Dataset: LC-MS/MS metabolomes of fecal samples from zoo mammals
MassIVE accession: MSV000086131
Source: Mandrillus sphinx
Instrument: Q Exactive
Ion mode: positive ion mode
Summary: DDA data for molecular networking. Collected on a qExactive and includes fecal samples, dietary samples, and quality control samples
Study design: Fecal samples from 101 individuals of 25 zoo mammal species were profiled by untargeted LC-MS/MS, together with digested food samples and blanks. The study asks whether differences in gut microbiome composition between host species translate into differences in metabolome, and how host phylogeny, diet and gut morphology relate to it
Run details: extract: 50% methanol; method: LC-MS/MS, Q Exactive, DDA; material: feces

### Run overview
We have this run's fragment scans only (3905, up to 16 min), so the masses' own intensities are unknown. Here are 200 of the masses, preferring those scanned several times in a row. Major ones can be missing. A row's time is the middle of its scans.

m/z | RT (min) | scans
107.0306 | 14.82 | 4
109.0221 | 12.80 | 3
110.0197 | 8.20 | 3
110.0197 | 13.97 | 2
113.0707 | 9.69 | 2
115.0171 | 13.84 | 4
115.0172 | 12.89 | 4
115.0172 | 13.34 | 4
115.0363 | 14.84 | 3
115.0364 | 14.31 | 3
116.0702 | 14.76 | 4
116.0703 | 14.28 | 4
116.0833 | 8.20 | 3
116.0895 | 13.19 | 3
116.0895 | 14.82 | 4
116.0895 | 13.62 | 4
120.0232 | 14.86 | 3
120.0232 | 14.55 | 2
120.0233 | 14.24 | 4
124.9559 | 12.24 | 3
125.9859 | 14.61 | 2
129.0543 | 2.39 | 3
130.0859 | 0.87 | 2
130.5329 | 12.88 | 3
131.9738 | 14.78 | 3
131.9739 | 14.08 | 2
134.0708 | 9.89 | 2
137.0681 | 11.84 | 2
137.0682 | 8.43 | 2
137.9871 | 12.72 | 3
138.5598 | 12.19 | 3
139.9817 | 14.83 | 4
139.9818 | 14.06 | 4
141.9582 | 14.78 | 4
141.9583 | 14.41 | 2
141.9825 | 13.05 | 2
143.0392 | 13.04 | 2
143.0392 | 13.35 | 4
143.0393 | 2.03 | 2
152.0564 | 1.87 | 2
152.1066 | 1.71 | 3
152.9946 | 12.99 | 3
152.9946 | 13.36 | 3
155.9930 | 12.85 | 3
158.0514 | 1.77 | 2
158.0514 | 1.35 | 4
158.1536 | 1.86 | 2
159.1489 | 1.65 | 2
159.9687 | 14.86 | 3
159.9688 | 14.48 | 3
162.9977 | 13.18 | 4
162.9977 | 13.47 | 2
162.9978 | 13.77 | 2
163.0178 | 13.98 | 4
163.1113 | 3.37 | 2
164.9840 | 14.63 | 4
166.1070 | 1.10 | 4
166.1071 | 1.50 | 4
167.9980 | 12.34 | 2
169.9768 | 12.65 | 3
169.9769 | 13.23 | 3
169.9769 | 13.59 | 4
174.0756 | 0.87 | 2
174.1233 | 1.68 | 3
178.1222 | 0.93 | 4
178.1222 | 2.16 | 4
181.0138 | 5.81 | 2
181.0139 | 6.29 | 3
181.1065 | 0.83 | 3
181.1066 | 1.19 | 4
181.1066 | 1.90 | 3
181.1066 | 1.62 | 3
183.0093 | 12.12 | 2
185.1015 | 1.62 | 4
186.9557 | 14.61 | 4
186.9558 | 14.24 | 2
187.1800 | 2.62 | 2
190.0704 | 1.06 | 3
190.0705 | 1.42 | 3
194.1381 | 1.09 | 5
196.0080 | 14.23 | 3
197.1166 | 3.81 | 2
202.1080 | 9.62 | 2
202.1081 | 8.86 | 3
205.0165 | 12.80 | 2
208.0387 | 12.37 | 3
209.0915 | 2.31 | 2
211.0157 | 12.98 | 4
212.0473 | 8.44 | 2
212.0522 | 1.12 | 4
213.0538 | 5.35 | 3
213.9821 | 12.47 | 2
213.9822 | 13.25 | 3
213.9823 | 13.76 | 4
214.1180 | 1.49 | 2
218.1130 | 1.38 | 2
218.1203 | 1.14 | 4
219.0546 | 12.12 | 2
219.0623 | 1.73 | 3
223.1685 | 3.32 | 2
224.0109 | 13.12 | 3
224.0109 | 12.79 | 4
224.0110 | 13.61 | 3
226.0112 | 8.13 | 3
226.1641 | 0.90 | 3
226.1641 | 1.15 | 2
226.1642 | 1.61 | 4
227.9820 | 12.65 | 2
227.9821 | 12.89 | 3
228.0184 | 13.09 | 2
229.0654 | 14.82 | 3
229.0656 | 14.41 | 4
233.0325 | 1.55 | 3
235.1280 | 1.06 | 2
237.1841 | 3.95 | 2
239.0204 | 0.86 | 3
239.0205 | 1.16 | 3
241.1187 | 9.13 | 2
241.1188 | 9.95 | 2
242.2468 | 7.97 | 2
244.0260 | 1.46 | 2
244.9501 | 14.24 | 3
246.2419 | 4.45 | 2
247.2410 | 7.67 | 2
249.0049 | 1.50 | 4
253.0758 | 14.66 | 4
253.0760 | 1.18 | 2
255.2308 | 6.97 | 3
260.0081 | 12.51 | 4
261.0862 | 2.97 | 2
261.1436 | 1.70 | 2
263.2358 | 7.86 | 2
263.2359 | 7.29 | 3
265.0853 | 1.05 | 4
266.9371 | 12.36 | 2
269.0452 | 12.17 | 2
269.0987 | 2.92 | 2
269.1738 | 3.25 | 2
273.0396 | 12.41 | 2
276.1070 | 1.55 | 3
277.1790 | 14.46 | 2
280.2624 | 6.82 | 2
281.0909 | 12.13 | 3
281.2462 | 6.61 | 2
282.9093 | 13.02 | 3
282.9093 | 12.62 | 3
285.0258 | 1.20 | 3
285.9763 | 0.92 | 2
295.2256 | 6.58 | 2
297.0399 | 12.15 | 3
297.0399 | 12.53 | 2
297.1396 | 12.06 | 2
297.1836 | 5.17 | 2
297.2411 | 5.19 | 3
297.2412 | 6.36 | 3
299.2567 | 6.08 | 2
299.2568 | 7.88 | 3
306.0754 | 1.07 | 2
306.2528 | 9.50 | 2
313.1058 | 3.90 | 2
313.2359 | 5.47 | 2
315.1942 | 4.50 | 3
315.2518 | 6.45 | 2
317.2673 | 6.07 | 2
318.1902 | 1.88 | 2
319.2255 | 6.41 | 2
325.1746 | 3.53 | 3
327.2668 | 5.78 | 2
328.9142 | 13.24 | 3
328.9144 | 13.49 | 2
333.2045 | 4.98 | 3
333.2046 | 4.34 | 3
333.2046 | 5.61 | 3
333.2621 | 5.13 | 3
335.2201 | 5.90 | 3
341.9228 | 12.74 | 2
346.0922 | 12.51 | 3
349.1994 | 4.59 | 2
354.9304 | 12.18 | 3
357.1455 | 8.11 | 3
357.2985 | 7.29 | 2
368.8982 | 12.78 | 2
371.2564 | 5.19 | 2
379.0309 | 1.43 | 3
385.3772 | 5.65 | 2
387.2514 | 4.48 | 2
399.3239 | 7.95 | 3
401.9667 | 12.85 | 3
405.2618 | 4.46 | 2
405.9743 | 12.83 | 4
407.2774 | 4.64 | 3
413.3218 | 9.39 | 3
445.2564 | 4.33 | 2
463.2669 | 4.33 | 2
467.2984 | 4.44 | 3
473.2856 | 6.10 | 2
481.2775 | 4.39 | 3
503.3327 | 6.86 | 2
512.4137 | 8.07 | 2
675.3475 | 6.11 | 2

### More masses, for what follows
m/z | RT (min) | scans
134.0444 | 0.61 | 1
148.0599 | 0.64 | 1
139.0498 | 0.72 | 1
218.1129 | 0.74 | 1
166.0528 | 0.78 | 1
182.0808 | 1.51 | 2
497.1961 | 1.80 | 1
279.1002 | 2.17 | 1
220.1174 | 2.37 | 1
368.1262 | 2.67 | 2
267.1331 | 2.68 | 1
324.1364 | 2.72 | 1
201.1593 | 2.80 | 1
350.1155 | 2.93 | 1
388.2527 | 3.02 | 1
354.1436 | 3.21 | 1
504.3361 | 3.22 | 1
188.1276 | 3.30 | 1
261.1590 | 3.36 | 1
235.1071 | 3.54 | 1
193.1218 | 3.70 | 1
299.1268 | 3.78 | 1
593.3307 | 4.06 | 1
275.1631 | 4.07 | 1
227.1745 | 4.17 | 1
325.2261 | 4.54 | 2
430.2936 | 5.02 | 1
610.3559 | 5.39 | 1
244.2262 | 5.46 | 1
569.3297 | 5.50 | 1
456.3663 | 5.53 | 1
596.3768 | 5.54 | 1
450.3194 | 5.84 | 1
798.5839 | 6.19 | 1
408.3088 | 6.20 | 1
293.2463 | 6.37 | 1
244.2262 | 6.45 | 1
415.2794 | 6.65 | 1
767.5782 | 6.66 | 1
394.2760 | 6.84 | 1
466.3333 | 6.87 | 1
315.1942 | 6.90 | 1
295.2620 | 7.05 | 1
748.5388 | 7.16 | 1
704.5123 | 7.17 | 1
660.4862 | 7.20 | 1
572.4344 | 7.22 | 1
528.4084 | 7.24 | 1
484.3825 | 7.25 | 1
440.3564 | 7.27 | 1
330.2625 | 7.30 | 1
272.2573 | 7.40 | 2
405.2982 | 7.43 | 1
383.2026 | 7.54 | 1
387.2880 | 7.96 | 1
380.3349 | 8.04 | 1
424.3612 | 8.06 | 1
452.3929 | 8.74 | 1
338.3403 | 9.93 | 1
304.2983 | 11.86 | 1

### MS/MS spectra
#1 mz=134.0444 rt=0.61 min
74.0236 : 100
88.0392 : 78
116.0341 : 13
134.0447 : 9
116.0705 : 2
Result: [M+H]+ of C4H7NO4: Aspartic acid, NC(CC(=O)O)C(=O)O. (p = 0.97).
Possible structures for C4H7NO4 [M+H]+ (probability):
- Aspartic acid, NC(CC(=O)O)C(=O)O 0.97
- something else 0.03
Peaks:
- 134.0447 = C4H8NO4+ (precursor)
- 116.0341 = C4H6NO3+ loss of H2O
- 88.0392 = C3H6NO2+ loss of CH2O2
- 74.0236 = C2H4NO2+ loss of C2H4O2

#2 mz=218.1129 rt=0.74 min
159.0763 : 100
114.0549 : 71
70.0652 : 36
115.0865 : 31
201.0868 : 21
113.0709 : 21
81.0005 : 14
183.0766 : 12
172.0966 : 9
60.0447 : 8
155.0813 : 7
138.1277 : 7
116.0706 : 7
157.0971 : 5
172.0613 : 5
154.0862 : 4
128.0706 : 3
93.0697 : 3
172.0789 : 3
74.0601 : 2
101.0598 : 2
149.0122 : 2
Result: Formula C8H15N3O4, ion [M+H]+. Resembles Acetylcitrulline (CC(=O)NC(CCCNC(N)=O)C(=O)O) but not peak for peak; possibly an isomer.
Peaks:
- 201.0868 = C8H13N2O4+ loss of NH3
- 183.0766 = C8H11N2O3+ loss of H2O + NH3
- 159.0763 = C6H11N2O3+ loss of C2H5NO
- 157.0971 = C7H13N2O2+ loss of CH3NO2
- 155.0813 = C7H11N2O2+ loss of CH5NO2
- 115.0865 = C5H11N2O+
- 114.0549 = C5H8NO2+
- 113.0709 = C5H9N2O+
- 70.0652 = C4H8N+
- 60.0447 = C2H6NO+

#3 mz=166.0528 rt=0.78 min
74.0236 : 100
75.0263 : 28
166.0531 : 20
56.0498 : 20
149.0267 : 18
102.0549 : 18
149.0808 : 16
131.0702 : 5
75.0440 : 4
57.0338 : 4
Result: Level 2: Methionine sulfoxide | C5H11NO3S | [M+H]+ | CS(=O)CCC(N)C(=O)O.
Peaks:
- 166.0531 = C5H12NO3S+ (precursor)
- 149.0267 = C5H9O3S+ loss of NH3
- 102.0549 = C4H8NO2+ (piece *CCC(N)C(=O)O)
- 74.0236 = C2H4NO2+ loss of C3H8OS
- 56.0498 = C3H6N+

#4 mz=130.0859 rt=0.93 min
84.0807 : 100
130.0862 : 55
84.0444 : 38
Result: Tentatively Pipecolic acid, O=C(O)C1CCCCN1 (C6H11NO2, [M+H]+). (p = 0.70).
Possible structures for C6H11NO2 [M+H]+ (probability):
- Pipecolic acid, O=C(O)C1CCCCN1 0.70
- something else 0.30
Peaks:
- 130.0862 = C6H12NO2+ (precursor)
- 84.0807 = C5H10N+ loss of CH2O2
- 84.0444 = C4H6NO+ loss of C2H6O

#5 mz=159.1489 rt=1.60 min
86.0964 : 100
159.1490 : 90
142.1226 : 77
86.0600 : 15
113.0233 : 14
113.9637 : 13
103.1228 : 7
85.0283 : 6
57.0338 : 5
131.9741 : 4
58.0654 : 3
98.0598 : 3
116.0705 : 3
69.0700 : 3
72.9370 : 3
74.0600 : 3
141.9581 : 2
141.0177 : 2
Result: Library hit: C3:0 Cadaverine; C8H18N2O; [M+H]+; CCC(=O)NCCCCCN.
Peaks:
- 159.1490 = C8H19N2O+ (precursor)
- 142.1226 = C8H16NO+ loss of NH3
- 103.1228 = C5H15N2+ (piece *NCCCCCN)
- 86.0964 = C5H12N+ (piece *CCCCCN)
- 86.0600 = C4H8NO+ (piece *CNC(=O)CC)
- 74.0600 = C3H8NO+ loss of C5H11N
- 69.0700 = C5H9+ loss of C3H10N2O
- 57.0338 = C3H5O+

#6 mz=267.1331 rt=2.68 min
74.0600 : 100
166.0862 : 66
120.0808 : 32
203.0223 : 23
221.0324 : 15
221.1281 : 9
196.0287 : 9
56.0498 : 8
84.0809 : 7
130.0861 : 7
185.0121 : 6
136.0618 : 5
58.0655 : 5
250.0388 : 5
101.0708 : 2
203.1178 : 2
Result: Level 3: C13H18N2O4 | [M+H]+ | H-Thr-Phe-OH or isomer | N(C(=O)C(N)C(C)O)C(Cc1ccccc1)C(=O)O.
Peaks:
- 221.1281 = C12H17N2O2+ loss of CH2O2
- 203.1178 = C12H15N2O+ loss of CH2O2 + H2O
- 166.0862 = C9H12NO2+
- 120.0808 = C8H10N+
- 101.0708 = C4H9N2O+
- 84.0809 = C5H10N+
- 74.0600 = C3H8NO+
- 58.0655 = C3H8N+
- 56.0498 = C3H6N+

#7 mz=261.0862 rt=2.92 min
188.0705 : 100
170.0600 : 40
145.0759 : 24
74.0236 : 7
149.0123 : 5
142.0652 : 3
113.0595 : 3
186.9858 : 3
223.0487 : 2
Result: Likely O=C(O)C1Cc2c([nH]c3ccccc23)C(C(=O)O)N1 (C13H12N2O4, [M+H]+). (p = 0.73).
Possible structures for C13H12N2O4 [M+H]+ (probability):
- O=C(O)C1Cc2c([nH]c3ccccc23)C(C(=O)O)N1 0.73
- something else 0.27
Peaks:
- 188.0705 = C11H10NO2+ loss of C2H3NO2
- 170.0600 = C11H8NO+ loss of C2H5NO3
- 145.0759 = C9H9N2+
- 74.0236 = C2H4NO2+

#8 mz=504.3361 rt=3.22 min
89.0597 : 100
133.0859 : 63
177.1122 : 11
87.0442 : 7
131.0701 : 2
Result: Tentatively CCOCCOCCOCCOCCOCCOCCOCCOCCOCCOCCO (C22H46O11, [M+NH4]+). (p = 0.63). Class: Organooxygen compounds.
Possible structures for C22H46O11 [M+NH4]+ (probability):
- CCOCCOCCOCCOCCOCCOCCOCCOCCOCCOCCO 0.63
- OCCOCCOCCOCCOCCCCOCCOCCOCCOCCOCCO 0.03
- something else 0.34
Peaks:
- 177.1122 = C8H17O4+
- 133.0859 = C6H13O3+
- 89.0597 = C4H9O2+
- 87.0442 = C4H7O2+

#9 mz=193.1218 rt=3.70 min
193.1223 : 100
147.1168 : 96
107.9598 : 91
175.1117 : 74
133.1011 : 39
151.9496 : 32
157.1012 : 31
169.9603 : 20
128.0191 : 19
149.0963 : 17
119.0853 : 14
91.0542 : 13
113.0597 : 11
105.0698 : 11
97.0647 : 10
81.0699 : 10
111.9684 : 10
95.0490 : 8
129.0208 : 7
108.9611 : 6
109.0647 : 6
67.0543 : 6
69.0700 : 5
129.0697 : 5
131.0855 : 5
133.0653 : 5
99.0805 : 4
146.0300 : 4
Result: Tentatively Jasmonic acid, CCC=CCC1C(=O)CCC1CC(=O)O (C12H18O3, [M+H-H2O]+). (p = 0.57).
Possible structures (probability):
- Jasmonic acid, CCC=CCC1C(=O)CCC1CC(=O)O as [M+H-H2O]+ 0.57
- 3a,4,5,5a,6,7,8,9b-octahydro-3H-benzo[g][1]benzofuran-2-one, O=C1CC2CCC3CCCC=C3C2O1 as [M+H]+ 0.04
- C=C1CC2CCCC3CC(=O)OC23C1 as [M+H]+ 0.04
- something else 0.35
Peaks:
- 193.1223 = C12H17O2+ (precursor)
- 175.1117 = C12H15O+ loss of H2O
- 157.1012 = C12H13+ loss of 2 H2O
- 149.0963 = C10H13O+ loss of C2H4O
- 147.1168 = C11H15+ loss of CH2O2
- 133.1011 = C10H13+ loss of C2H4O2
- 133.0653 = C9H9O+ loss of C3H8O
- 131.0855 = C10H11+ loss of C2H6O2
- 129.0697 = C10H9+
- 119.0853 = C9H11+ loss of C3H6O2
- 113.0597 = C6H9O2+ loss of C6H8
- 109.0647 = C7H9O+ loss of C5H8O
- 105.0698 = C8H9+ loss of C4H8O2
- 99.0805 = C6H11O+ loss of C6H6O
- 97.0647 = C6H9O+ loss of C6H8O
- 95.0490 = C6H7O+ loss of C6H10O
- 91.0542 = C7H7+
- 81.0699 = C6H9+
- 69.0700 = C5H9+
- 67.0543 = C5H7+

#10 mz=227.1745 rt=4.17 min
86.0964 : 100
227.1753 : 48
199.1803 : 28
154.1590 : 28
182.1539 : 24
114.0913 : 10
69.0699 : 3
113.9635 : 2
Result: [M+H]+ of C12H22N2O2; a weak lead is Cyclo(L-leucyl-leucyl), CC(C)CC1NC(=O)C(CC(C)C)NC1=O or something close to it. (p = 0.51).
Peaks:
- 227.1753 = C12H23N2O2+ (precursor)
- 199.1803 = C11H23N2O+ loss of CO
- 182.1539 = C11H20NO+ loss of CH3NO
- 154.1590 = C10H20N+ loss of C2H3NO2
- 114.0913 = C6H12NO+
- 86.0964 = C5H12N+

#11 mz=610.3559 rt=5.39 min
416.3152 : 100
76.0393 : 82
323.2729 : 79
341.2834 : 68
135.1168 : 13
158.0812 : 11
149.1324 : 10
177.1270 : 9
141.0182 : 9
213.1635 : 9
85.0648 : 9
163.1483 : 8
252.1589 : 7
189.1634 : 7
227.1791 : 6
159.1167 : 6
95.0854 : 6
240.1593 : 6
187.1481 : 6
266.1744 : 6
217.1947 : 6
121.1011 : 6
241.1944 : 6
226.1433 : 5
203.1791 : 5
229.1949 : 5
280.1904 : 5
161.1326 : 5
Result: [M+H]+ of C32H51NO10; a weak lead is CC(CCC(=O)NCC(=O)O)C1CCC2C3CCC4CC(OC5OC(C(=O)O)C(O)C(O)C5O)CCC4(C)C3CCC12C or something close to it. (p = 0.51).
Possible structures for C32H51NO10 [M+H]+ (probability):
- CC(CCC(=O)NCC(=O)O)C1CCC2C3CCC4CC(OC5OC(C(=O)O)C(O)C(O)C5O)CCC4(C)C3CCC12C 0.33
- CC(CCC(=O)NCC(=O)O)C1CCC2C3CCC4CC(OC(=O)C(O)C(O)C(O)C(O)C=O)CCC4(C)C3CCC12C (in silico) 0.04
- something else 0.63
Peaks:
- 416.3152 = C26H42NO3+
- 341.2834 = C24H37O+
- 323.2729 = C24H35+
- 280.1904 = C16H26NO3+
- 266.1744 = C15H24NO3+
- 252.1589 = C14H22NO3+
- 241.1944 = C18H25+
- 240.1593 = C13H22NO3+
- 229.1949 = C17H25+
- 227.1791 = C17H23+
- 226.1433 = C12H20NO3+
- 217.1947 = C16H25+
- 213.1635 = C16H21+
- 203.1791 = C15H23+
- 189.1634 = C14H21+
- 187.1481 = C14H19+
- 177.1270 = C12H17O+
- 163.1483 = C12H19+
- 161.1326 = C12H17+
- 159.1167 = C12H15+
- 158.0812 = C7H12NO3+
- 149.1324 = C11H17+
- 141.0182 = C6H5O4+
- 135.1168 = C10H15+
- 121.1011 = C9H13+
- 95.0854 = C7H11+
- 85.0648 = C5H9O+
- 76.0393 = C2H6NO2+

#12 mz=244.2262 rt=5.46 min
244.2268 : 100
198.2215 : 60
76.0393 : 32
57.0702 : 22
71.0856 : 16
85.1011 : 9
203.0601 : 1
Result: Level 2: C14H29NO2 | [M+H]+ | CCCCCCCCCCCCNCC(=O)O Branching and double-bond position are not determined by this spectrum.
Peaks:
- 244.2268 = C14H30NO2+ (precursor)
- 198.2215 = C13H28N+ loss of CH2O2
- 85.1011 = C6H13+
- 76.0393 = C2H6NO2+
- 71.0856 = C5H11+
- 57.0702 = C4H9+

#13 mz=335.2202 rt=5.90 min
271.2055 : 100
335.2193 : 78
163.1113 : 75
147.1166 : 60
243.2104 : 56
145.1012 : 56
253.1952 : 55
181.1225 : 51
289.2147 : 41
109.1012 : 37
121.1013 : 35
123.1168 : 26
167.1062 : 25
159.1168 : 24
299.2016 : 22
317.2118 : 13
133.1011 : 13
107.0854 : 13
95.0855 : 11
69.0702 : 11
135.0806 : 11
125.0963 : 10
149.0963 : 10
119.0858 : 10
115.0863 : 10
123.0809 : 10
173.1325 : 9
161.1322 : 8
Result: Level 3: C20H30O4 | [M+H]+ | C=CC1(C)CC(O)C2(CCC3C(C)(C(=O)O)CCCC3(C)C2=O)C1 or isomer.
Peaks:
- 335.2193 = C20H31O4+ (precursor)
- 317.2118 = C20H29O3+ loss of H2O
- 271.2055 = C19H27O+ loss of CH2O2 + H2O
- 253.1952 = C19H25+
- 243.2104 = C18H27+ loss of C2H4O4
- 173.1325 = C13H17+
- 167.1062 = C10H15O2+
- 163.1113 = C11H15O+
- 161.1322 = C12H17+
- 159.1168 = C12H15+
- 147.1166 = C11H15+
- 145.1012 = C11H13+
- 133.1011 = C10H13+
- 125.0963 = C8H13O+
- 123.1168 = C9H15+
- 123.0809 = C8H11O+
- 121.1013 = C9H13+
- 119.0858 = C9H11+
- 109.1012 = C8H13+
- 107.0854 = C8H11+

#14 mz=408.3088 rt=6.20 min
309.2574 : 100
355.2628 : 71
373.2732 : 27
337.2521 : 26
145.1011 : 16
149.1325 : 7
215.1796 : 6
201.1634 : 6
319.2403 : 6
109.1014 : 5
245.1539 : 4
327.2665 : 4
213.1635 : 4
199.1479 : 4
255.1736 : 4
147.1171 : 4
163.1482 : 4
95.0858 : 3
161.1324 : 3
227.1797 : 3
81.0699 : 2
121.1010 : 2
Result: Tentative: 12-Ketolithocholic acid (C24H38O4, [M+NH4]+), C1C(=O)C2(C)C(C(C)CCC(=O)O)CCC2C2CCC3CC(O)CCC3(C)C12, or a close isomer.
Peaks:
- 373.2732 = C24H37O3+ loss of H2O + NH3
- 355.2628 = C24H35O2+ loss of 2 H2O + NH3
- 337.2521 = C24H33O+
- 309.2574 = C23H33+
- 109.1014 = C8H13+

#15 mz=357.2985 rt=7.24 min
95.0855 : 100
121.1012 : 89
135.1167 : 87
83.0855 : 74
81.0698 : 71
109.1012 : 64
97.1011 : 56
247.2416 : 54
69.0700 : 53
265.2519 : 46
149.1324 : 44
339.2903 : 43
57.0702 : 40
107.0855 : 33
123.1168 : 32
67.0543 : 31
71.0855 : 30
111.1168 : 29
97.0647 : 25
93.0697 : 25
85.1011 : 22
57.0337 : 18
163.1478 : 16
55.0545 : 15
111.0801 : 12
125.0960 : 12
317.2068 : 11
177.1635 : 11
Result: [M+H]+ of MG 18:1, C21H40O4; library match, given at the level the spectrum supports.
Peaks:
- 265.2519 = C18H33O+ loss of C3H8O3
- 247.2416 = C18H31+
- 177.1635 = C13H21+
- 163.1478 = C12H19+
- 149.1324 = C11H17+
- 135.1167 = C10H15+
- 125.0960 = C8H13O+
- 123.1168 = C9H15+
- 121.1012 = C9H13+
- 111.1168 = C8H15+
- 111.0801 = C7H11O+
- 109.1012 = C8H13+
- 107.0855 = C8H11+
- 97.1011 = C7H13+
- 97.0647 = C6H9O+
- 95.0855 = C7H11+
- 93.0697 = C7H9+
- 85.1011 = C6H13+
- 83.0855 = C6H11+
- 81.0698 = C6H9+
- 71.0855 = C5H11+
- 69.0700 = C5H9+
- 67.0543 = C5H7+
- 57.0702 = C4H9+
- 57.0337 = C3H5O+
- 55.0545 = C4H7+

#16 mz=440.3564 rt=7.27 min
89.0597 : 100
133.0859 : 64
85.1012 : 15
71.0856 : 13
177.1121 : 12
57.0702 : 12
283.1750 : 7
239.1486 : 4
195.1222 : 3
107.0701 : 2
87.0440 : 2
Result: [M+NH4]+ of C22H46O7; a weak lead is CCCCCCCCCCOCCOCCOCCOCCOCCOCCO or something close to it. (p = 0.63).
Peaks:
- 283.1750 = C12H27O7+
- 177.1121 = C8H17O4+
- 133.0859 = C6H13O3+
- 89.0597 = C4H9O2+
- 85.1012 = C6H13+
- 71.0856 = C5H11+
- 57.0702 = C4H9+

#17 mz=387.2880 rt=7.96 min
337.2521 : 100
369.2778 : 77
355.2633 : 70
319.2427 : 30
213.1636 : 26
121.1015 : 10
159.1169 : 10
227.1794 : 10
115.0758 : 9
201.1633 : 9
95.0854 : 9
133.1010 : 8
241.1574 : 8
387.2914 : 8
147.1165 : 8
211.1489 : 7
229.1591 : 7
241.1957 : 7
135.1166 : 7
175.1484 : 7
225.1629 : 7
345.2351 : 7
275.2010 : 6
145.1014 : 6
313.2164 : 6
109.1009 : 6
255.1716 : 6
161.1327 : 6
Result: [M+H-2H2O]+ of C25H42O5; a weak lead is Cholic Acid, Methyl Ester, COC(=O)CCC(C)C1CCC2C3C(O)CC4CC(O)CCC4(C)C3CC(O)C12C or something close to it. (p = 0.51).
Peaks:
- 387.2914 = C25H39O3+ (precursor)
- 369.2778 = C25H37O2+ loss of H2O
- 355.2633 = C24H35O2+ loss of CH4O
- 337.2521 = C24H33O+
- 319.2427 = C24H31+
- 313.2164 = C21H29O2+ loss of C4H10O
- 275.2010 = C18H27O2+
- 241.1957 = C18H25+
- 229.1591 = C16H21O+
- 227.1794 = C17H23+
- 225.1629 = C17H21+
- 213.1636 = C16H21+
- 211.1489 = C16H19+
- 201.1633 = C15H21+
- 175.1484 = C13H19+
- 161.1327 = C12H17+
- 159.1169 = C12H15+
- 147.1165 = C11H15+
- 145.1014 = C11H13+
- 135.1166 = C10H15+
- 133.1010 = C10H13+
- 121.1015 = C9H13+
- 115.0758 = C6H11O2+
- 109.1009 = C8H13+
- 95.0854 = C7H11+

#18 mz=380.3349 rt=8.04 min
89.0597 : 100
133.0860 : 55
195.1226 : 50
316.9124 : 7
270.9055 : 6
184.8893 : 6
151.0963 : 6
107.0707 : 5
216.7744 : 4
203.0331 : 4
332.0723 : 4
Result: [M+NH4]+ of C20H42O5; a weak lead is 3,6,9,12-Tetraoxatetracosan-1-ol, CCCCCCCCCCCCOCCOCCOCCOCCO or something close to it. (p = 0.68). Class: Organooxygen compounds.
Peaks:
- 195.1226 = C8H19O5+
- 151.0963 = C6H15O4+
- 107.0707 = C4H11O3+

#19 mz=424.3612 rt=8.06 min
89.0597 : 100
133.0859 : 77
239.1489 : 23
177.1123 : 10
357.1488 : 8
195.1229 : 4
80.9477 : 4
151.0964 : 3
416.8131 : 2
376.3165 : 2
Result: [M+NH4]+ of C22H46O6; probably Laureth-5, CCCCCCCCCCCCOCCOCCOCCOCCOCCO or a near isomer. (p = 0.77). Class: Organooxygen compounds.
Possible structures for C22H46O6 [M+NH4]+ (probability):
- Laureth-5, CCCCCCCCCCCCOCCOCCOCCOCCOCCO 0.48
- CCCCCCCCCCC(C)OCCOCCOCCOCCOCCO 0.17
- CCCCCCCCCC(CC)OCCOCCOCCOCCOCCO 0.09
- CCCCCCCC(CCCC)OCCOCCOCCOCCOCCO 0.04
- something else 0.22
Peaks:
- 239.1489 = C10H23O6+

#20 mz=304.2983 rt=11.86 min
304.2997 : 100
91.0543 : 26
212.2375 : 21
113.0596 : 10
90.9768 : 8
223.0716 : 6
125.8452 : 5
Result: [M]+ of C21H38N: Benzododecinium, CCCCCCCCCCCC[N+](C)(C)Cc1ccccc1, or an isomer much like it. (p = 0.95). Class: Benzene and substituted derivatives.
Peaks:
- 304.2997 = C21H38N+ (precursor)
- 212.2375 = C14H30N+ loss of C7H8
- 91.0543 = C7H7+

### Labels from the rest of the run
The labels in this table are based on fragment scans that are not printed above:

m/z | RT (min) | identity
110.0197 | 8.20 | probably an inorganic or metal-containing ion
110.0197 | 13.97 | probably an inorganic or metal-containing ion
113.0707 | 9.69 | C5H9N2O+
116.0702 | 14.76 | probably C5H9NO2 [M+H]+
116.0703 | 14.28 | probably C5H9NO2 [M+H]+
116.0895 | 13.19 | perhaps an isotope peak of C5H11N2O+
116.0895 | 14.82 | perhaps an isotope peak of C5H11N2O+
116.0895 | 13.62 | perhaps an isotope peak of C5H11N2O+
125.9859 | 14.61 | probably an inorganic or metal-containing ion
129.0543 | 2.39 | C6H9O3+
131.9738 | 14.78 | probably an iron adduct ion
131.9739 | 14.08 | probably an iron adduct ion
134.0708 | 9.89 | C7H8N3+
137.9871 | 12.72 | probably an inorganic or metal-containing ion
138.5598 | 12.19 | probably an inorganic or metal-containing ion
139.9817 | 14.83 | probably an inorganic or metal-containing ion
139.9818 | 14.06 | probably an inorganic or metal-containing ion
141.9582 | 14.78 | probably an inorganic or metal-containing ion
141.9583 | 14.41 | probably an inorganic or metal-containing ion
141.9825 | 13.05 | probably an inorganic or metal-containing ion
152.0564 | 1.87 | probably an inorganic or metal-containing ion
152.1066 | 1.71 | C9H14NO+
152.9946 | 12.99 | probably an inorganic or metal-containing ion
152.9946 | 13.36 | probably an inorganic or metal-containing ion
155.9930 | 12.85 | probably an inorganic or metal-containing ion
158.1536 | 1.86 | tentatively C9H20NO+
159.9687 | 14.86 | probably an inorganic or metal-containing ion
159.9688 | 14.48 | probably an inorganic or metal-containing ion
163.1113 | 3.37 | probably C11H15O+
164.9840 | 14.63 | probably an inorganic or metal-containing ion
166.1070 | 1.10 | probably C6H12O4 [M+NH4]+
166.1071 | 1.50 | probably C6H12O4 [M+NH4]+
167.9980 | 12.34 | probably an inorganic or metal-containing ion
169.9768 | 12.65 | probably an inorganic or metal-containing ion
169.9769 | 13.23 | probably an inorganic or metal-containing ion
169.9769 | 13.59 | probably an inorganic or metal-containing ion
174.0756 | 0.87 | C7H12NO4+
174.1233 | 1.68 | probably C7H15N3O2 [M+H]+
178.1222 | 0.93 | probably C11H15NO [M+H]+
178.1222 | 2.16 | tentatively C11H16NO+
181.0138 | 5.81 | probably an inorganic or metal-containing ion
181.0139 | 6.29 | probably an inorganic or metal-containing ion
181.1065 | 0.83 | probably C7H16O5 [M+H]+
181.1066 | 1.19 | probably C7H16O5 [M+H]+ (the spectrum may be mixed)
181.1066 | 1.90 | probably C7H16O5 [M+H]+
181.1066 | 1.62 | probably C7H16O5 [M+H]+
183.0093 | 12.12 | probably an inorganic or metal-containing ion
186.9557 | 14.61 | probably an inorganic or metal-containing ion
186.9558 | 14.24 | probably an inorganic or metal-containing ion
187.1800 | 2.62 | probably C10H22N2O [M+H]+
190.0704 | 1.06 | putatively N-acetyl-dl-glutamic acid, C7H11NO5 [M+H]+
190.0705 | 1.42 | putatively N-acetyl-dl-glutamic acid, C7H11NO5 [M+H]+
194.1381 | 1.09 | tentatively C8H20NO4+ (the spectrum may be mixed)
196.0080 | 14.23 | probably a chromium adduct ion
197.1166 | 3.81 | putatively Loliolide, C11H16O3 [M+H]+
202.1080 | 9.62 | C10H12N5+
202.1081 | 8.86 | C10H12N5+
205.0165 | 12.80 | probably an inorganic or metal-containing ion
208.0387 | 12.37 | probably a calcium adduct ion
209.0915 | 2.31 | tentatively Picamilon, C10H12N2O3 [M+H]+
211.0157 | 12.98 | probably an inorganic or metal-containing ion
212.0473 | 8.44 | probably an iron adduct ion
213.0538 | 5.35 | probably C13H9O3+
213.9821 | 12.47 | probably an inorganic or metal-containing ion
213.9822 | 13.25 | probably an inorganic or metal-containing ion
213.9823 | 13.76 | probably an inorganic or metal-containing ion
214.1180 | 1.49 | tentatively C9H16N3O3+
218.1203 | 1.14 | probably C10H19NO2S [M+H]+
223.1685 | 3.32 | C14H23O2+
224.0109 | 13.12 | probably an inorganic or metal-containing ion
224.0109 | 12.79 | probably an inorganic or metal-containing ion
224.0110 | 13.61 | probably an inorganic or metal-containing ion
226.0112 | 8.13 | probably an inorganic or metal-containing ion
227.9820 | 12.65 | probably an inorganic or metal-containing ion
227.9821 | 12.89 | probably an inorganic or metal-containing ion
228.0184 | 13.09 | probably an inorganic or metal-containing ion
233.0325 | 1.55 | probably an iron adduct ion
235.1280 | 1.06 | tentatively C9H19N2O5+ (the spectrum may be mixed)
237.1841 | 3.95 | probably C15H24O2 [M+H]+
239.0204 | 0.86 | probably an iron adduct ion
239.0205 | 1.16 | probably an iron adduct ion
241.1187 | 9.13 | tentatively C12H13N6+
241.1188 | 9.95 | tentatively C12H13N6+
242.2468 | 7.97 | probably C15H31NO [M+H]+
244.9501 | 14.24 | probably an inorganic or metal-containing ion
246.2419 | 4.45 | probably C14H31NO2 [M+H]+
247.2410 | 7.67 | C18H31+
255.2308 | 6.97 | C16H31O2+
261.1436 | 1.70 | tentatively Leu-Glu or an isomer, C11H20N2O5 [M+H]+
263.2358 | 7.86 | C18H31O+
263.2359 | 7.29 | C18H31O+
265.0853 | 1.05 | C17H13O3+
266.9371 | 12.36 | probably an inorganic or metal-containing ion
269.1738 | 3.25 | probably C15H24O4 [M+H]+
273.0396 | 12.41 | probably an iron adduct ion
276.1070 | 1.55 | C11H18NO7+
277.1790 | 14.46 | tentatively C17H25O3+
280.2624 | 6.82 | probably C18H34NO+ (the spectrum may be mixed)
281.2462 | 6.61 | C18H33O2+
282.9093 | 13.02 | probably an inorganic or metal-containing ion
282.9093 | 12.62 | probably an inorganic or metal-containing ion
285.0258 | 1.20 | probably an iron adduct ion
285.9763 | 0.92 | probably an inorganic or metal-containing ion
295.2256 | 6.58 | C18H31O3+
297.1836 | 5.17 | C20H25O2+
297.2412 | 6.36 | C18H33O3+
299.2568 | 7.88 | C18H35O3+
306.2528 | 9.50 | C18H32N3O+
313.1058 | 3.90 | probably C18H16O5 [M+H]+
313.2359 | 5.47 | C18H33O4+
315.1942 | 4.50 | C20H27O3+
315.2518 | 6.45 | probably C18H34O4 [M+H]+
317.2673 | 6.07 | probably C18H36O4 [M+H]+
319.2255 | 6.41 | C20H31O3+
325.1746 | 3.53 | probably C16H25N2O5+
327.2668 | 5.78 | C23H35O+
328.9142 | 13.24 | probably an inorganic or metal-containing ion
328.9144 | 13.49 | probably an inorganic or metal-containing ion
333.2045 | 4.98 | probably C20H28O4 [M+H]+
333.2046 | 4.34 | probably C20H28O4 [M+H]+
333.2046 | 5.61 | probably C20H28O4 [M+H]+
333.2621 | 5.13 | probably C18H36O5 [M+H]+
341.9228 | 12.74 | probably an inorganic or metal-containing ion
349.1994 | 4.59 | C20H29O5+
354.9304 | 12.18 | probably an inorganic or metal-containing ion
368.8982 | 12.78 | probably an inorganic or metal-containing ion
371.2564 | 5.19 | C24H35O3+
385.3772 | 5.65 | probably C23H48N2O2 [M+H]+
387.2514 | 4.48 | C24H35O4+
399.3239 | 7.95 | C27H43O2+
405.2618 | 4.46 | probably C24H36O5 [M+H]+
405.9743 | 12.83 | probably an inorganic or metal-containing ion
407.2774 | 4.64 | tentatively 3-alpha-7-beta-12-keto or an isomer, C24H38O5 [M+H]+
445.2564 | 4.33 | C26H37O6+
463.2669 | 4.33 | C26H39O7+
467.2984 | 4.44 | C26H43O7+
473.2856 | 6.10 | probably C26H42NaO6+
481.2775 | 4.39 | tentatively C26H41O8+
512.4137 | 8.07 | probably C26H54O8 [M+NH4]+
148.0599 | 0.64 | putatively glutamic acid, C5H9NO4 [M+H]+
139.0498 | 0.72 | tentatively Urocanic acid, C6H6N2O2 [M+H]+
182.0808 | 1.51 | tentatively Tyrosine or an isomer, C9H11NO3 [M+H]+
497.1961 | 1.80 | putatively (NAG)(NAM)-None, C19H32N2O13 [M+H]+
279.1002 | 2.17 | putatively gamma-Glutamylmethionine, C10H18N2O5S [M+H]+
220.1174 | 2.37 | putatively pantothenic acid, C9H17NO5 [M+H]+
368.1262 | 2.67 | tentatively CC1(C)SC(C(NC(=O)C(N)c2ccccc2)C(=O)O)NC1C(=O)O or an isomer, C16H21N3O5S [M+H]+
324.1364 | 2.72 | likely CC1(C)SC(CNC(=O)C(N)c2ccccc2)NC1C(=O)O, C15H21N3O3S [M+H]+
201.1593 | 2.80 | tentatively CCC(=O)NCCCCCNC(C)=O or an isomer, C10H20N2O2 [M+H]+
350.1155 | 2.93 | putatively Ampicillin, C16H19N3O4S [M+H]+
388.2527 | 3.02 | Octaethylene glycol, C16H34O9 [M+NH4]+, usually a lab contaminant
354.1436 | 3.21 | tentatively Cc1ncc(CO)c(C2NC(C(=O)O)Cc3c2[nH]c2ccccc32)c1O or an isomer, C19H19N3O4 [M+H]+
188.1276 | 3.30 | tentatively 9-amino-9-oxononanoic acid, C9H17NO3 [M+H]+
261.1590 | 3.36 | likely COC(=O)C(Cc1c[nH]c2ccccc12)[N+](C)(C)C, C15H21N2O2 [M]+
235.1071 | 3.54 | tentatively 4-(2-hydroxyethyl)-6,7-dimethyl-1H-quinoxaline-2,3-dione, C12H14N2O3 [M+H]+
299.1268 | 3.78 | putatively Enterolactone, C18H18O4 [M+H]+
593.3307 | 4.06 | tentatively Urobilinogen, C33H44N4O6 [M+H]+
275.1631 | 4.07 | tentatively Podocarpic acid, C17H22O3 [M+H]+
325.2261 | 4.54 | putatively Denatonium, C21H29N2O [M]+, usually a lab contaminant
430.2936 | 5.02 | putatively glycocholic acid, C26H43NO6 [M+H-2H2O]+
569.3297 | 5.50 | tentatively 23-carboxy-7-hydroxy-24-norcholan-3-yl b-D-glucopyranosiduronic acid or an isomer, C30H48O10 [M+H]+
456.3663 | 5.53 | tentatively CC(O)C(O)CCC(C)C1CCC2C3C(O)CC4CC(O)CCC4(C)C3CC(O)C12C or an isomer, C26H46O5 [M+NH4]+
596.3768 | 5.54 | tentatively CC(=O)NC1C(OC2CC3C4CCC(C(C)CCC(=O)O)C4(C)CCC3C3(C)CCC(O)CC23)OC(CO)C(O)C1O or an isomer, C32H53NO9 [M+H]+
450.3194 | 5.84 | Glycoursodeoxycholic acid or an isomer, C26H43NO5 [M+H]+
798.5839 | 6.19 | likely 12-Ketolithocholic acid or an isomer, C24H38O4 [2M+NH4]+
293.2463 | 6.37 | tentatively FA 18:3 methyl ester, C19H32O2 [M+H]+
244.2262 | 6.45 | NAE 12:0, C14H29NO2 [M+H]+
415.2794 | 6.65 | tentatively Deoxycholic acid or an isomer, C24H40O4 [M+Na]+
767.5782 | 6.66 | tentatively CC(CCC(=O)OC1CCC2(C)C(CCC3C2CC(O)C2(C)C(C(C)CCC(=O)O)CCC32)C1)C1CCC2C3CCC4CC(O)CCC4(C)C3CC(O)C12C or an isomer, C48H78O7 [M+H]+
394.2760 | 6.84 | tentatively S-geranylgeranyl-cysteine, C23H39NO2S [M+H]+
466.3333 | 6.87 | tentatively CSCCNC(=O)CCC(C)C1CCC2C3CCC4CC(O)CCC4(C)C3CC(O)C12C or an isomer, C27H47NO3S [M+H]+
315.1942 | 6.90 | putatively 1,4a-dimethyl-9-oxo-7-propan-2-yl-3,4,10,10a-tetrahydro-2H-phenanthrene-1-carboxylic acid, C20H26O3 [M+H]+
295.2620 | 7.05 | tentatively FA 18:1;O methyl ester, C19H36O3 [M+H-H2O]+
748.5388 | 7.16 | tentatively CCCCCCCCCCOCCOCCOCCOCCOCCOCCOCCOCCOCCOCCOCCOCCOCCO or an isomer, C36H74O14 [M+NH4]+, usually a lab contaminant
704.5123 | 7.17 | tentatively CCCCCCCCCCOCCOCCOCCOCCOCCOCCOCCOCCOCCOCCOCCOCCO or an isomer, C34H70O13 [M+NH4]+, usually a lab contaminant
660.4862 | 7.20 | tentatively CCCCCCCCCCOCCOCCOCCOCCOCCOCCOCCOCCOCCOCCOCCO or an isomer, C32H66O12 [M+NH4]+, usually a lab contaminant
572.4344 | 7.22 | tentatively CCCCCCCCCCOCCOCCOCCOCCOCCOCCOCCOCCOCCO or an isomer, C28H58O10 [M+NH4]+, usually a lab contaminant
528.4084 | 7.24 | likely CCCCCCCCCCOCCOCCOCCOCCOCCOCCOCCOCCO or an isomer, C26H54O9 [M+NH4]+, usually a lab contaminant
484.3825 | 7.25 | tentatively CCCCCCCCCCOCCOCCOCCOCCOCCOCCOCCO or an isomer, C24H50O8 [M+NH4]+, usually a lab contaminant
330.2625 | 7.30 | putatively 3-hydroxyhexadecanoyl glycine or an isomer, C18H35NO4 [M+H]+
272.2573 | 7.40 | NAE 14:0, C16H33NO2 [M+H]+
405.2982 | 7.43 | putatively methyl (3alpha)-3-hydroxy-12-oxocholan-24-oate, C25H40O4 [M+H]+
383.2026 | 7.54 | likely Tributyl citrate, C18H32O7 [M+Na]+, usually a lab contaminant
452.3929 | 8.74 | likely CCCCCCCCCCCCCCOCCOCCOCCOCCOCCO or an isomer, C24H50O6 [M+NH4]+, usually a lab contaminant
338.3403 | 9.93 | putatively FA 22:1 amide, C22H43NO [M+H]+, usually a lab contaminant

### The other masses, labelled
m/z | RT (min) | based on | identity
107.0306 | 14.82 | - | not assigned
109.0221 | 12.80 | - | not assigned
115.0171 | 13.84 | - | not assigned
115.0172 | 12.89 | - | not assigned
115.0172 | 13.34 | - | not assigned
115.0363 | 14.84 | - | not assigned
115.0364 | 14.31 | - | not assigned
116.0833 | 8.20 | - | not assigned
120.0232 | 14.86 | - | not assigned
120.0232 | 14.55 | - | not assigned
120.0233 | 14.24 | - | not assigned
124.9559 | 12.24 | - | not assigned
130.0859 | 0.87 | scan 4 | tentatively Pipecolic acid, C6H11NO2 [M+H]+
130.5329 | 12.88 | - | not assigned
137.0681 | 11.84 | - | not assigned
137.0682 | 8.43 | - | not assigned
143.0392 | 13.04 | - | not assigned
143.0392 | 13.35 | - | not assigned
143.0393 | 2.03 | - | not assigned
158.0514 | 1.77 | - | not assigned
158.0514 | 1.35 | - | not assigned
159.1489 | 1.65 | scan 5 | putatively C3:0 Cadaverine, C8H18N2O [M+H]+
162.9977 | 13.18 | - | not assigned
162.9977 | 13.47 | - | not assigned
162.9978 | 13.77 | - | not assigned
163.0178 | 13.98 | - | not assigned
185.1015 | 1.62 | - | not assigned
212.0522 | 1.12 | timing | probably [M+Na]+ of the molecule that gives 190.0704 (putatively N-acetyl-dl-glutamic acid)
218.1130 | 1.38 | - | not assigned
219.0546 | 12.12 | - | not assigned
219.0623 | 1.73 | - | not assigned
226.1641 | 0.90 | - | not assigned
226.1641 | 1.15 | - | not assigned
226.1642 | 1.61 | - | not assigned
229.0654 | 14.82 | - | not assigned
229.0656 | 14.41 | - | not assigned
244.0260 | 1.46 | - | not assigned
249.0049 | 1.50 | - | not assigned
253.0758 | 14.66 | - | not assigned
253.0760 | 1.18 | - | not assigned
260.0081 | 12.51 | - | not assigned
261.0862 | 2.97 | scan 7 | likely O=C(O)C1Cc2c([nH]c3ccccc23)C(C(=O)O)N1, C13H12N2O4 [M+H]+
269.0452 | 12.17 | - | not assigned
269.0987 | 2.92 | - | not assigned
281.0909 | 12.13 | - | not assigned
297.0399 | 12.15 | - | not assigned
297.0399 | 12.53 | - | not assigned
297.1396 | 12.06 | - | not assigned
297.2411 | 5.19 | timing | probably [M+H-2H2O]+ of the molecule that gives 333.2621 (C18H36O5)
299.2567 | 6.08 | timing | probably [M+H-H2O]+ of the molecule that gives 317.2673 (C18H36O4)
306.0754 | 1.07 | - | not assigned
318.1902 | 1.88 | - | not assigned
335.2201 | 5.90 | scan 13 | tentatively C=CC1(C)CC(O)C2(CCC3C(C)(C(=O)O)CCCC3(C)C2=O)C1 or an isomer, C20H30O4 [M+H]+
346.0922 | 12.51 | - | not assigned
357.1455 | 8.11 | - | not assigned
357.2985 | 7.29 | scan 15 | putatively MG 18:1, C21H40O4 [M+H]+
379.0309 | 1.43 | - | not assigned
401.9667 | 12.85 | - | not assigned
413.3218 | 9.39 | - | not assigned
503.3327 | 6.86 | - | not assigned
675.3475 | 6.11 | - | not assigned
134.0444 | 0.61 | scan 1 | Aspartic acid, C4H7NO4 [M+H]+
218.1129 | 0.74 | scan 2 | tentatively Acetylcitrulline or an isomer, C8H15N3O4 [M+H]+
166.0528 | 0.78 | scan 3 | putatively Methionine sulfoxide, C5H11NO3S [M+H]+
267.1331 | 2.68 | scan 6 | tentatively H-Thr-Phe-OH or an isomer, C13H18N2O4 [M+H]+
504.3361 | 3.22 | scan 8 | tentatively CCOCCOCCOCCOCCOCCOCCOCCOCCOCCOCCO, C22H46O11 [M+NH4]+, usually a lab contaminant
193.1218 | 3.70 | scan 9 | tentatively Jasmonic acid, C12H18O3 [M+H-H2O]+
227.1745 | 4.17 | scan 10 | tentatively Cyclo(L-leucyl-leucyl) or an isomer, C12H22N2O2 [M+H]+
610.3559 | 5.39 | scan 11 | tentatively CC(CCC(=O)NCC(=O)O)C1CCC2C3CCC4CC(OC5OC(C(=O)O)C(O)C(O)C5O)CCC4(C)C3CCC12C or an isomer, C32H51NO10 [M+H]+
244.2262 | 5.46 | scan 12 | putatively CCCCCCCCCCCCNCC(=O)O or an isomer, C14H29NO2 [M+H]+, usually a lab contaminant
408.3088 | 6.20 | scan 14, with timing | probably [M+NH4]+ of the molecule that gives 798.5839 (likely 12-Ketolithocholic acid or an isomer)
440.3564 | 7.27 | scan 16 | tentatively CCCCCCCCCCOCCOCCOCCOCCOCCOCCO or an isomer, C22H46O7 [M+NH4]+, usually a lab contaminant
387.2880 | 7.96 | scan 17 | tentatively Cholic Acid, Methyl Ester or an isomer, C25H42O5 [M+H-2H2O]+
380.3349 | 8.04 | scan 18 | tentatively 3,6,9,12-Tetraoxatetracosan-1-ol or an isomer, C20H42O5 [M+NH4]+, usually a lab contaminant
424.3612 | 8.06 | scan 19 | likely Laureth-5 or an isomer, C22H46O6 [M+NH4]+, usually a lab contaminant
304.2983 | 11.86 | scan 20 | Benzododecinium or an isomer, C21H38N [M]+, usually a lab contaminant

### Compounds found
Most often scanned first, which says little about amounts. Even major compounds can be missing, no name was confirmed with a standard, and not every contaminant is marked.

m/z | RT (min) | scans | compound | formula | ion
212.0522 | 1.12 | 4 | putatively N-acetyl-dl-glutamic acid | C7H11NO5 | probably [M+Na]+
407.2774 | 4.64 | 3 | tentatively 3-alpha-7-beta-12-keto or an isomer | C24H38O5 | [M+H]+
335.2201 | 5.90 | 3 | tentatively C=CC1(C)CC(O)C2(CCC3C(C)(C(=O)O)CCCC3(C)C2=O)C1 or an isomer | C20H30O4 | [M+H]+
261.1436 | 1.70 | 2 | tentatively Leu-Glu or an isomer | C11H20N2O5 | [M+H]+
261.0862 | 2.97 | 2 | likely O=C(O)C1Cc2c([nH]c3ccccc23)C(C(=O)O)N1 | C13H12N2O4 | [M+H]+
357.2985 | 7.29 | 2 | putatively MG 18:1 | C21H40O4 | [M+H]+
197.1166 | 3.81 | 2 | putatively Loliolide | C11H16O3 | [M+H]+
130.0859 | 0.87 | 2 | tentatively Pipecolic acid | C6H11NO2 | [M+H]+
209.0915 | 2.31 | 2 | tentatively Picamilon | C10H12N2O3 | [M+H]+
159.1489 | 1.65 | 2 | putatively C3:0 Cadaverine | C8H18N2O | [M+H]+
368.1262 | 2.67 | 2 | tentatively CC1(C)SC(C(NC(=O)C(N)c2ccccc2)C(=O)O)NC1C(=O)O or an isomer | C16H21N3O5S | [M+H]+
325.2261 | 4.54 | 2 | putatively Denatonium, usually a lab contaminant | C21H29N2O | [M]+
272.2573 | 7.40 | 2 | NAE 14:0 | C16H33NO2 | [M+H]+
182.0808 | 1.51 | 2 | tentatively Tyrosine or an isomer | C9H11NO3 | [M+H]+
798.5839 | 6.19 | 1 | likely 12-Ketolithocholic acid or an isomer | C24H38O4 | [2M+NH4]+
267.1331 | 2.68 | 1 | tentatively H-Thr-Phe-OH or an isomer | C13H18N2O4 | [M+H]+
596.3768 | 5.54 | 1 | tentatively CC(=O)NC1C(OC2CC3C4CCC(C(C)CCC(=O)O)C4(C)CCC3C3(C)CCC(O)CC23)OC(CO)C(O)C1O or an isomer | C32H53NO9 | [M+H]+
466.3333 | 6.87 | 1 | tentatively CSCCNC(=O)CCC(C)C1CCC2C3CCC4CC(O)CCC4(C)C3CC(O)C12C or an isomer | C27H47NO3S | [M+H]+
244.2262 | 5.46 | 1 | putatively CCCCCCCCCCCCNCC(=O)O or an isomer, usually a lab contaminant | C14H29NO2 | [M+H]+
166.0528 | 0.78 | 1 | putatively Methionine sulfoxide | C5H11NO3S | [M+H]+
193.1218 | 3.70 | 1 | tentatively Jasmonic acid | C12H18O3 | [M+H-H2O]+
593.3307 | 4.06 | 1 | tentatively Urobilinogen | C33H44N4O6 | [M+H]+
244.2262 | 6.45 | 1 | NAE 12:0 | C14H29NO2 | [M+H]+
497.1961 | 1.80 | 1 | putatively (NAG)(NAM)-None | C19H32N2O13 | [M+H]+
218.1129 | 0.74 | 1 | tentatively Acetylcitrulline or an isomer | C8H15N3O4 | [M+H]+
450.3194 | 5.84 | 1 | Glycoursodeoxycholic acid or an isomer | C26H43NO5 | [M+H]+
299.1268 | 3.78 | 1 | putatively Enterolactone | C18H18O4 | [M+H]+
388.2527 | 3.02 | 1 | Octaethylene glycol, usually a lab contaminant | C16H34O9 | [M+NH4]+
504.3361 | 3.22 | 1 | tentatively CCOCCOCCOCCOCCOCCOCCOCCOCCOCCOCCO, usually a lab contaminant | C22H46O11 | [M+NH4]+
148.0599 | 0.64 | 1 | putatively glutamic acid | C5H9NO4 | [M+H]+
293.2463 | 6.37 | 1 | tentatively FA 18:3 methyl ester | C19H32O2 | [M+H]+
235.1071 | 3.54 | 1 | tentatively 4-(2-hydroxyethyl)-6,7-dimethyl-1H-quinoxaline-2,3-dione | C12H14N2O3 | [M+H]+
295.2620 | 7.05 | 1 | tentatively FA 18:1;O methyl ester | C19H36O3 | [M+H-H2O]+
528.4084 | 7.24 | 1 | likely CCCCCCCCCCOCCOCCOCCOCCOCCOCCOCCOCCO or an isomer, usually a lab contaminant | C26H54O9 | [M+NH4]+
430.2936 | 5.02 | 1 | putatively glycocholic acid | C26H43NO6 | [M+H-2H2O]+
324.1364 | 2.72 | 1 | likely CC1(C)SC(CNC(=O)C(N)c2ccccc2)NC1C(=O)O | C15H21N3O3S | [M+H]+
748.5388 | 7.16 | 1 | tentatively CCCCCCCCCCOCCOCCOCCOCCOCCOCCOCCOCCOCCOCCOCCOCCOCCO or an isomer, usually a lab contaminant | C36H74O14 | [M+NH4]+
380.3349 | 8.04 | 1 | tentatively 3,6,9,12-Tetraoxatetracosan-1-ol or an isomer, usually a lab contaminant | C20H42O5 | [M+NH4]+
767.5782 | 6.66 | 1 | tentatively CC(CCC(=O)OC1CCC2(C)C(CCC3C2CC(O)C2(C)C(C(C)CCC(=O)O)CCC32)C1)C1CCC2C3CCC4CC(O)CCC4(C)C3CC(O)C12C or an isomer | C48H78O7 | [M+H]+
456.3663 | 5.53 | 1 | tentatively CC(O)C(O)CCC(C)C1CCC2C3C(O)CC4CC(O)CCC4(C)C3CC(O)C12C or an isomer | C26H46O5 | [M+NH4]+
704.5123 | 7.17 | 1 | tentatively CCCCCCCCCCOCCOCCOCCOCCOCCOCCOCCOCCOCCOCCOCCOCCO or an isomer, usually a lab contaminant | C34H70O13 | [M+NH4]+
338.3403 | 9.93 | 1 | putatively FA 22:1 amide, usually a lab contaminant | C22H43NO | [M+H]+
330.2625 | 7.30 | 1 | putatively 3-hydroxyhexadecanoyl glycine or an isomer | C18H35NO4 | [M+H]+
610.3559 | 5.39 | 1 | tentatively CC(CCC(=O)NCC(=O)O)C1CCC2C3CCC4CC(OC5OC(C(=O)O)C(O)C(O)C5O)CCC4(C)C3CCC12C or an isomer | C32H51NO10 | [M+H]+
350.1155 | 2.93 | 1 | putatively Ampicillin | C16H19N3O4S | [M+H]+
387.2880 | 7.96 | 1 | tentatively Cholic Acid, Methyl Ester or an isomer | C25H42O5 | [M+H-2H2O]+
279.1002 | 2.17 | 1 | putatively gamma-Glutamylmethionine | C10H18N2O5S | [M+H]+
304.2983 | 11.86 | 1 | Benzododecinium or an isomer, usually a lab contaminant | C21H38N | [M]+
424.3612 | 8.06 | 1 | likely Laureth-5 or an isomer, usually a lab contaminant | C22H46O6 | [M+NH4]+
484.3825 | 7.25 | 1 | tentatively CCCCCCCCCCOCCOCCOCCOCCOCCOCCOCCO or an isomer, usually a lab contaminant | C24H50O8 | [M+NH4]+
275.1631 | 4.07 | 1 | tentatively Podocarpic acid | C17H22O3 | [M+H]+
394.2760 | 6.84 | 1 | tentatively S-geranylgeranyl-cysteine | C23H39NO2S | [M+H]+
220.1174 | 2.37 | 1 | putatively pantothenic acid | C9H17NO5 | [M+H]+
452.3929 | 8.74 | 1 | likely CCCCCCCCCCCCCCOCCOCCOCCOCCOCCO or an isomer, usually a lab contaminant | C24H50O6 | [M+NH4]+
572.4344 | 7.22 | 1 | tentatively CCCCCCCCCCOCCOCCOCCOCCOCCOCCOCCOCCOCCO or an isomer, usually a lab contaminant | C28H58O10 | [M+NH4]+
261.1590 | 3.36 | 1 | likely COC(=O)C(Cc1c[nH]c2ccccc12)[N+](C)(C)C | C15H21N2O2 | [M]+
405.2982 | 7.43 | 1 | putatively methyl (3alpha)-3-hydroxy-12-oxocholan-24-oate | C25H40O4 | [M+H]+
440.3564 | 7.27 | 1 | tentatively CCCCCCCCCCOCCOCCOCCOCCOCCOCCO or an isomer, usually a lab contaminant | C22H46O7 | [M+NH4]+
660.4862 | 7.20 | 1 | tentatively CCCCCCCCCCOCCOCCOCCOCCOCCOCCOCCOCCOCCOCCOCCO or an isomer, usually a lab contaminant | C32H66O12 | [M+NH4]+
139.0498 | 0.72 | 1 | tentatively Urocanic acid | C6H6N2O2 | [M+H]+
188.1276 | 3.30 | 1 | tentatively 9-amino-9-oxononanoic acid | C9H17NO3 | [M+H]+
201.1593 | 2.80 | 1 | tentatively CCC(=O)NCCCCCNC(C)=O or an isomer | C10H20N2O2 | [M+H]+
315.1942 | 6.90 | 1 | putatively 1,4a-dimethyl-9-oxo-7-propan-2-yl-3,4,10,10a-tetrahydro-2H-phenanthrene-1-carboxylic acid | C20H26O3 | [M+H]+
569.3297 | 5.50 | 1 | tentatively 23-carboxy-7-hydroxy-24-norcholan-3-yl b-D-glucopyranosiduronic acid or an isomer | C30H48O10 | [M+H]+
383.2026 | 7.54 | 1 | likely Tributyl citrate, usually a lab contaminant | C18H32O7 | [M+Na]+
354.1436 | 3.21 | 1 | tentatively Cc1ncc(CO)c(C2NC(C(=O)O)Cc3c2[nH]c2ccccc32)c1O or an isomer | C19H19N3O4 | [M+H]+
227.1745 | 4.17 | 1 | tentatively Cyclo(L-leucyl-leucyl) or an isomer | C12H22N2O2 | [M+H]+
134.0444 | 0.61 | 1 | Aspartic acid | C4H7NO4 | [M+H]+
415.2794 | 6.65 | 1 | tentatively Deoxycholic acid or an isomer | C24H40O4 | [M+Na]+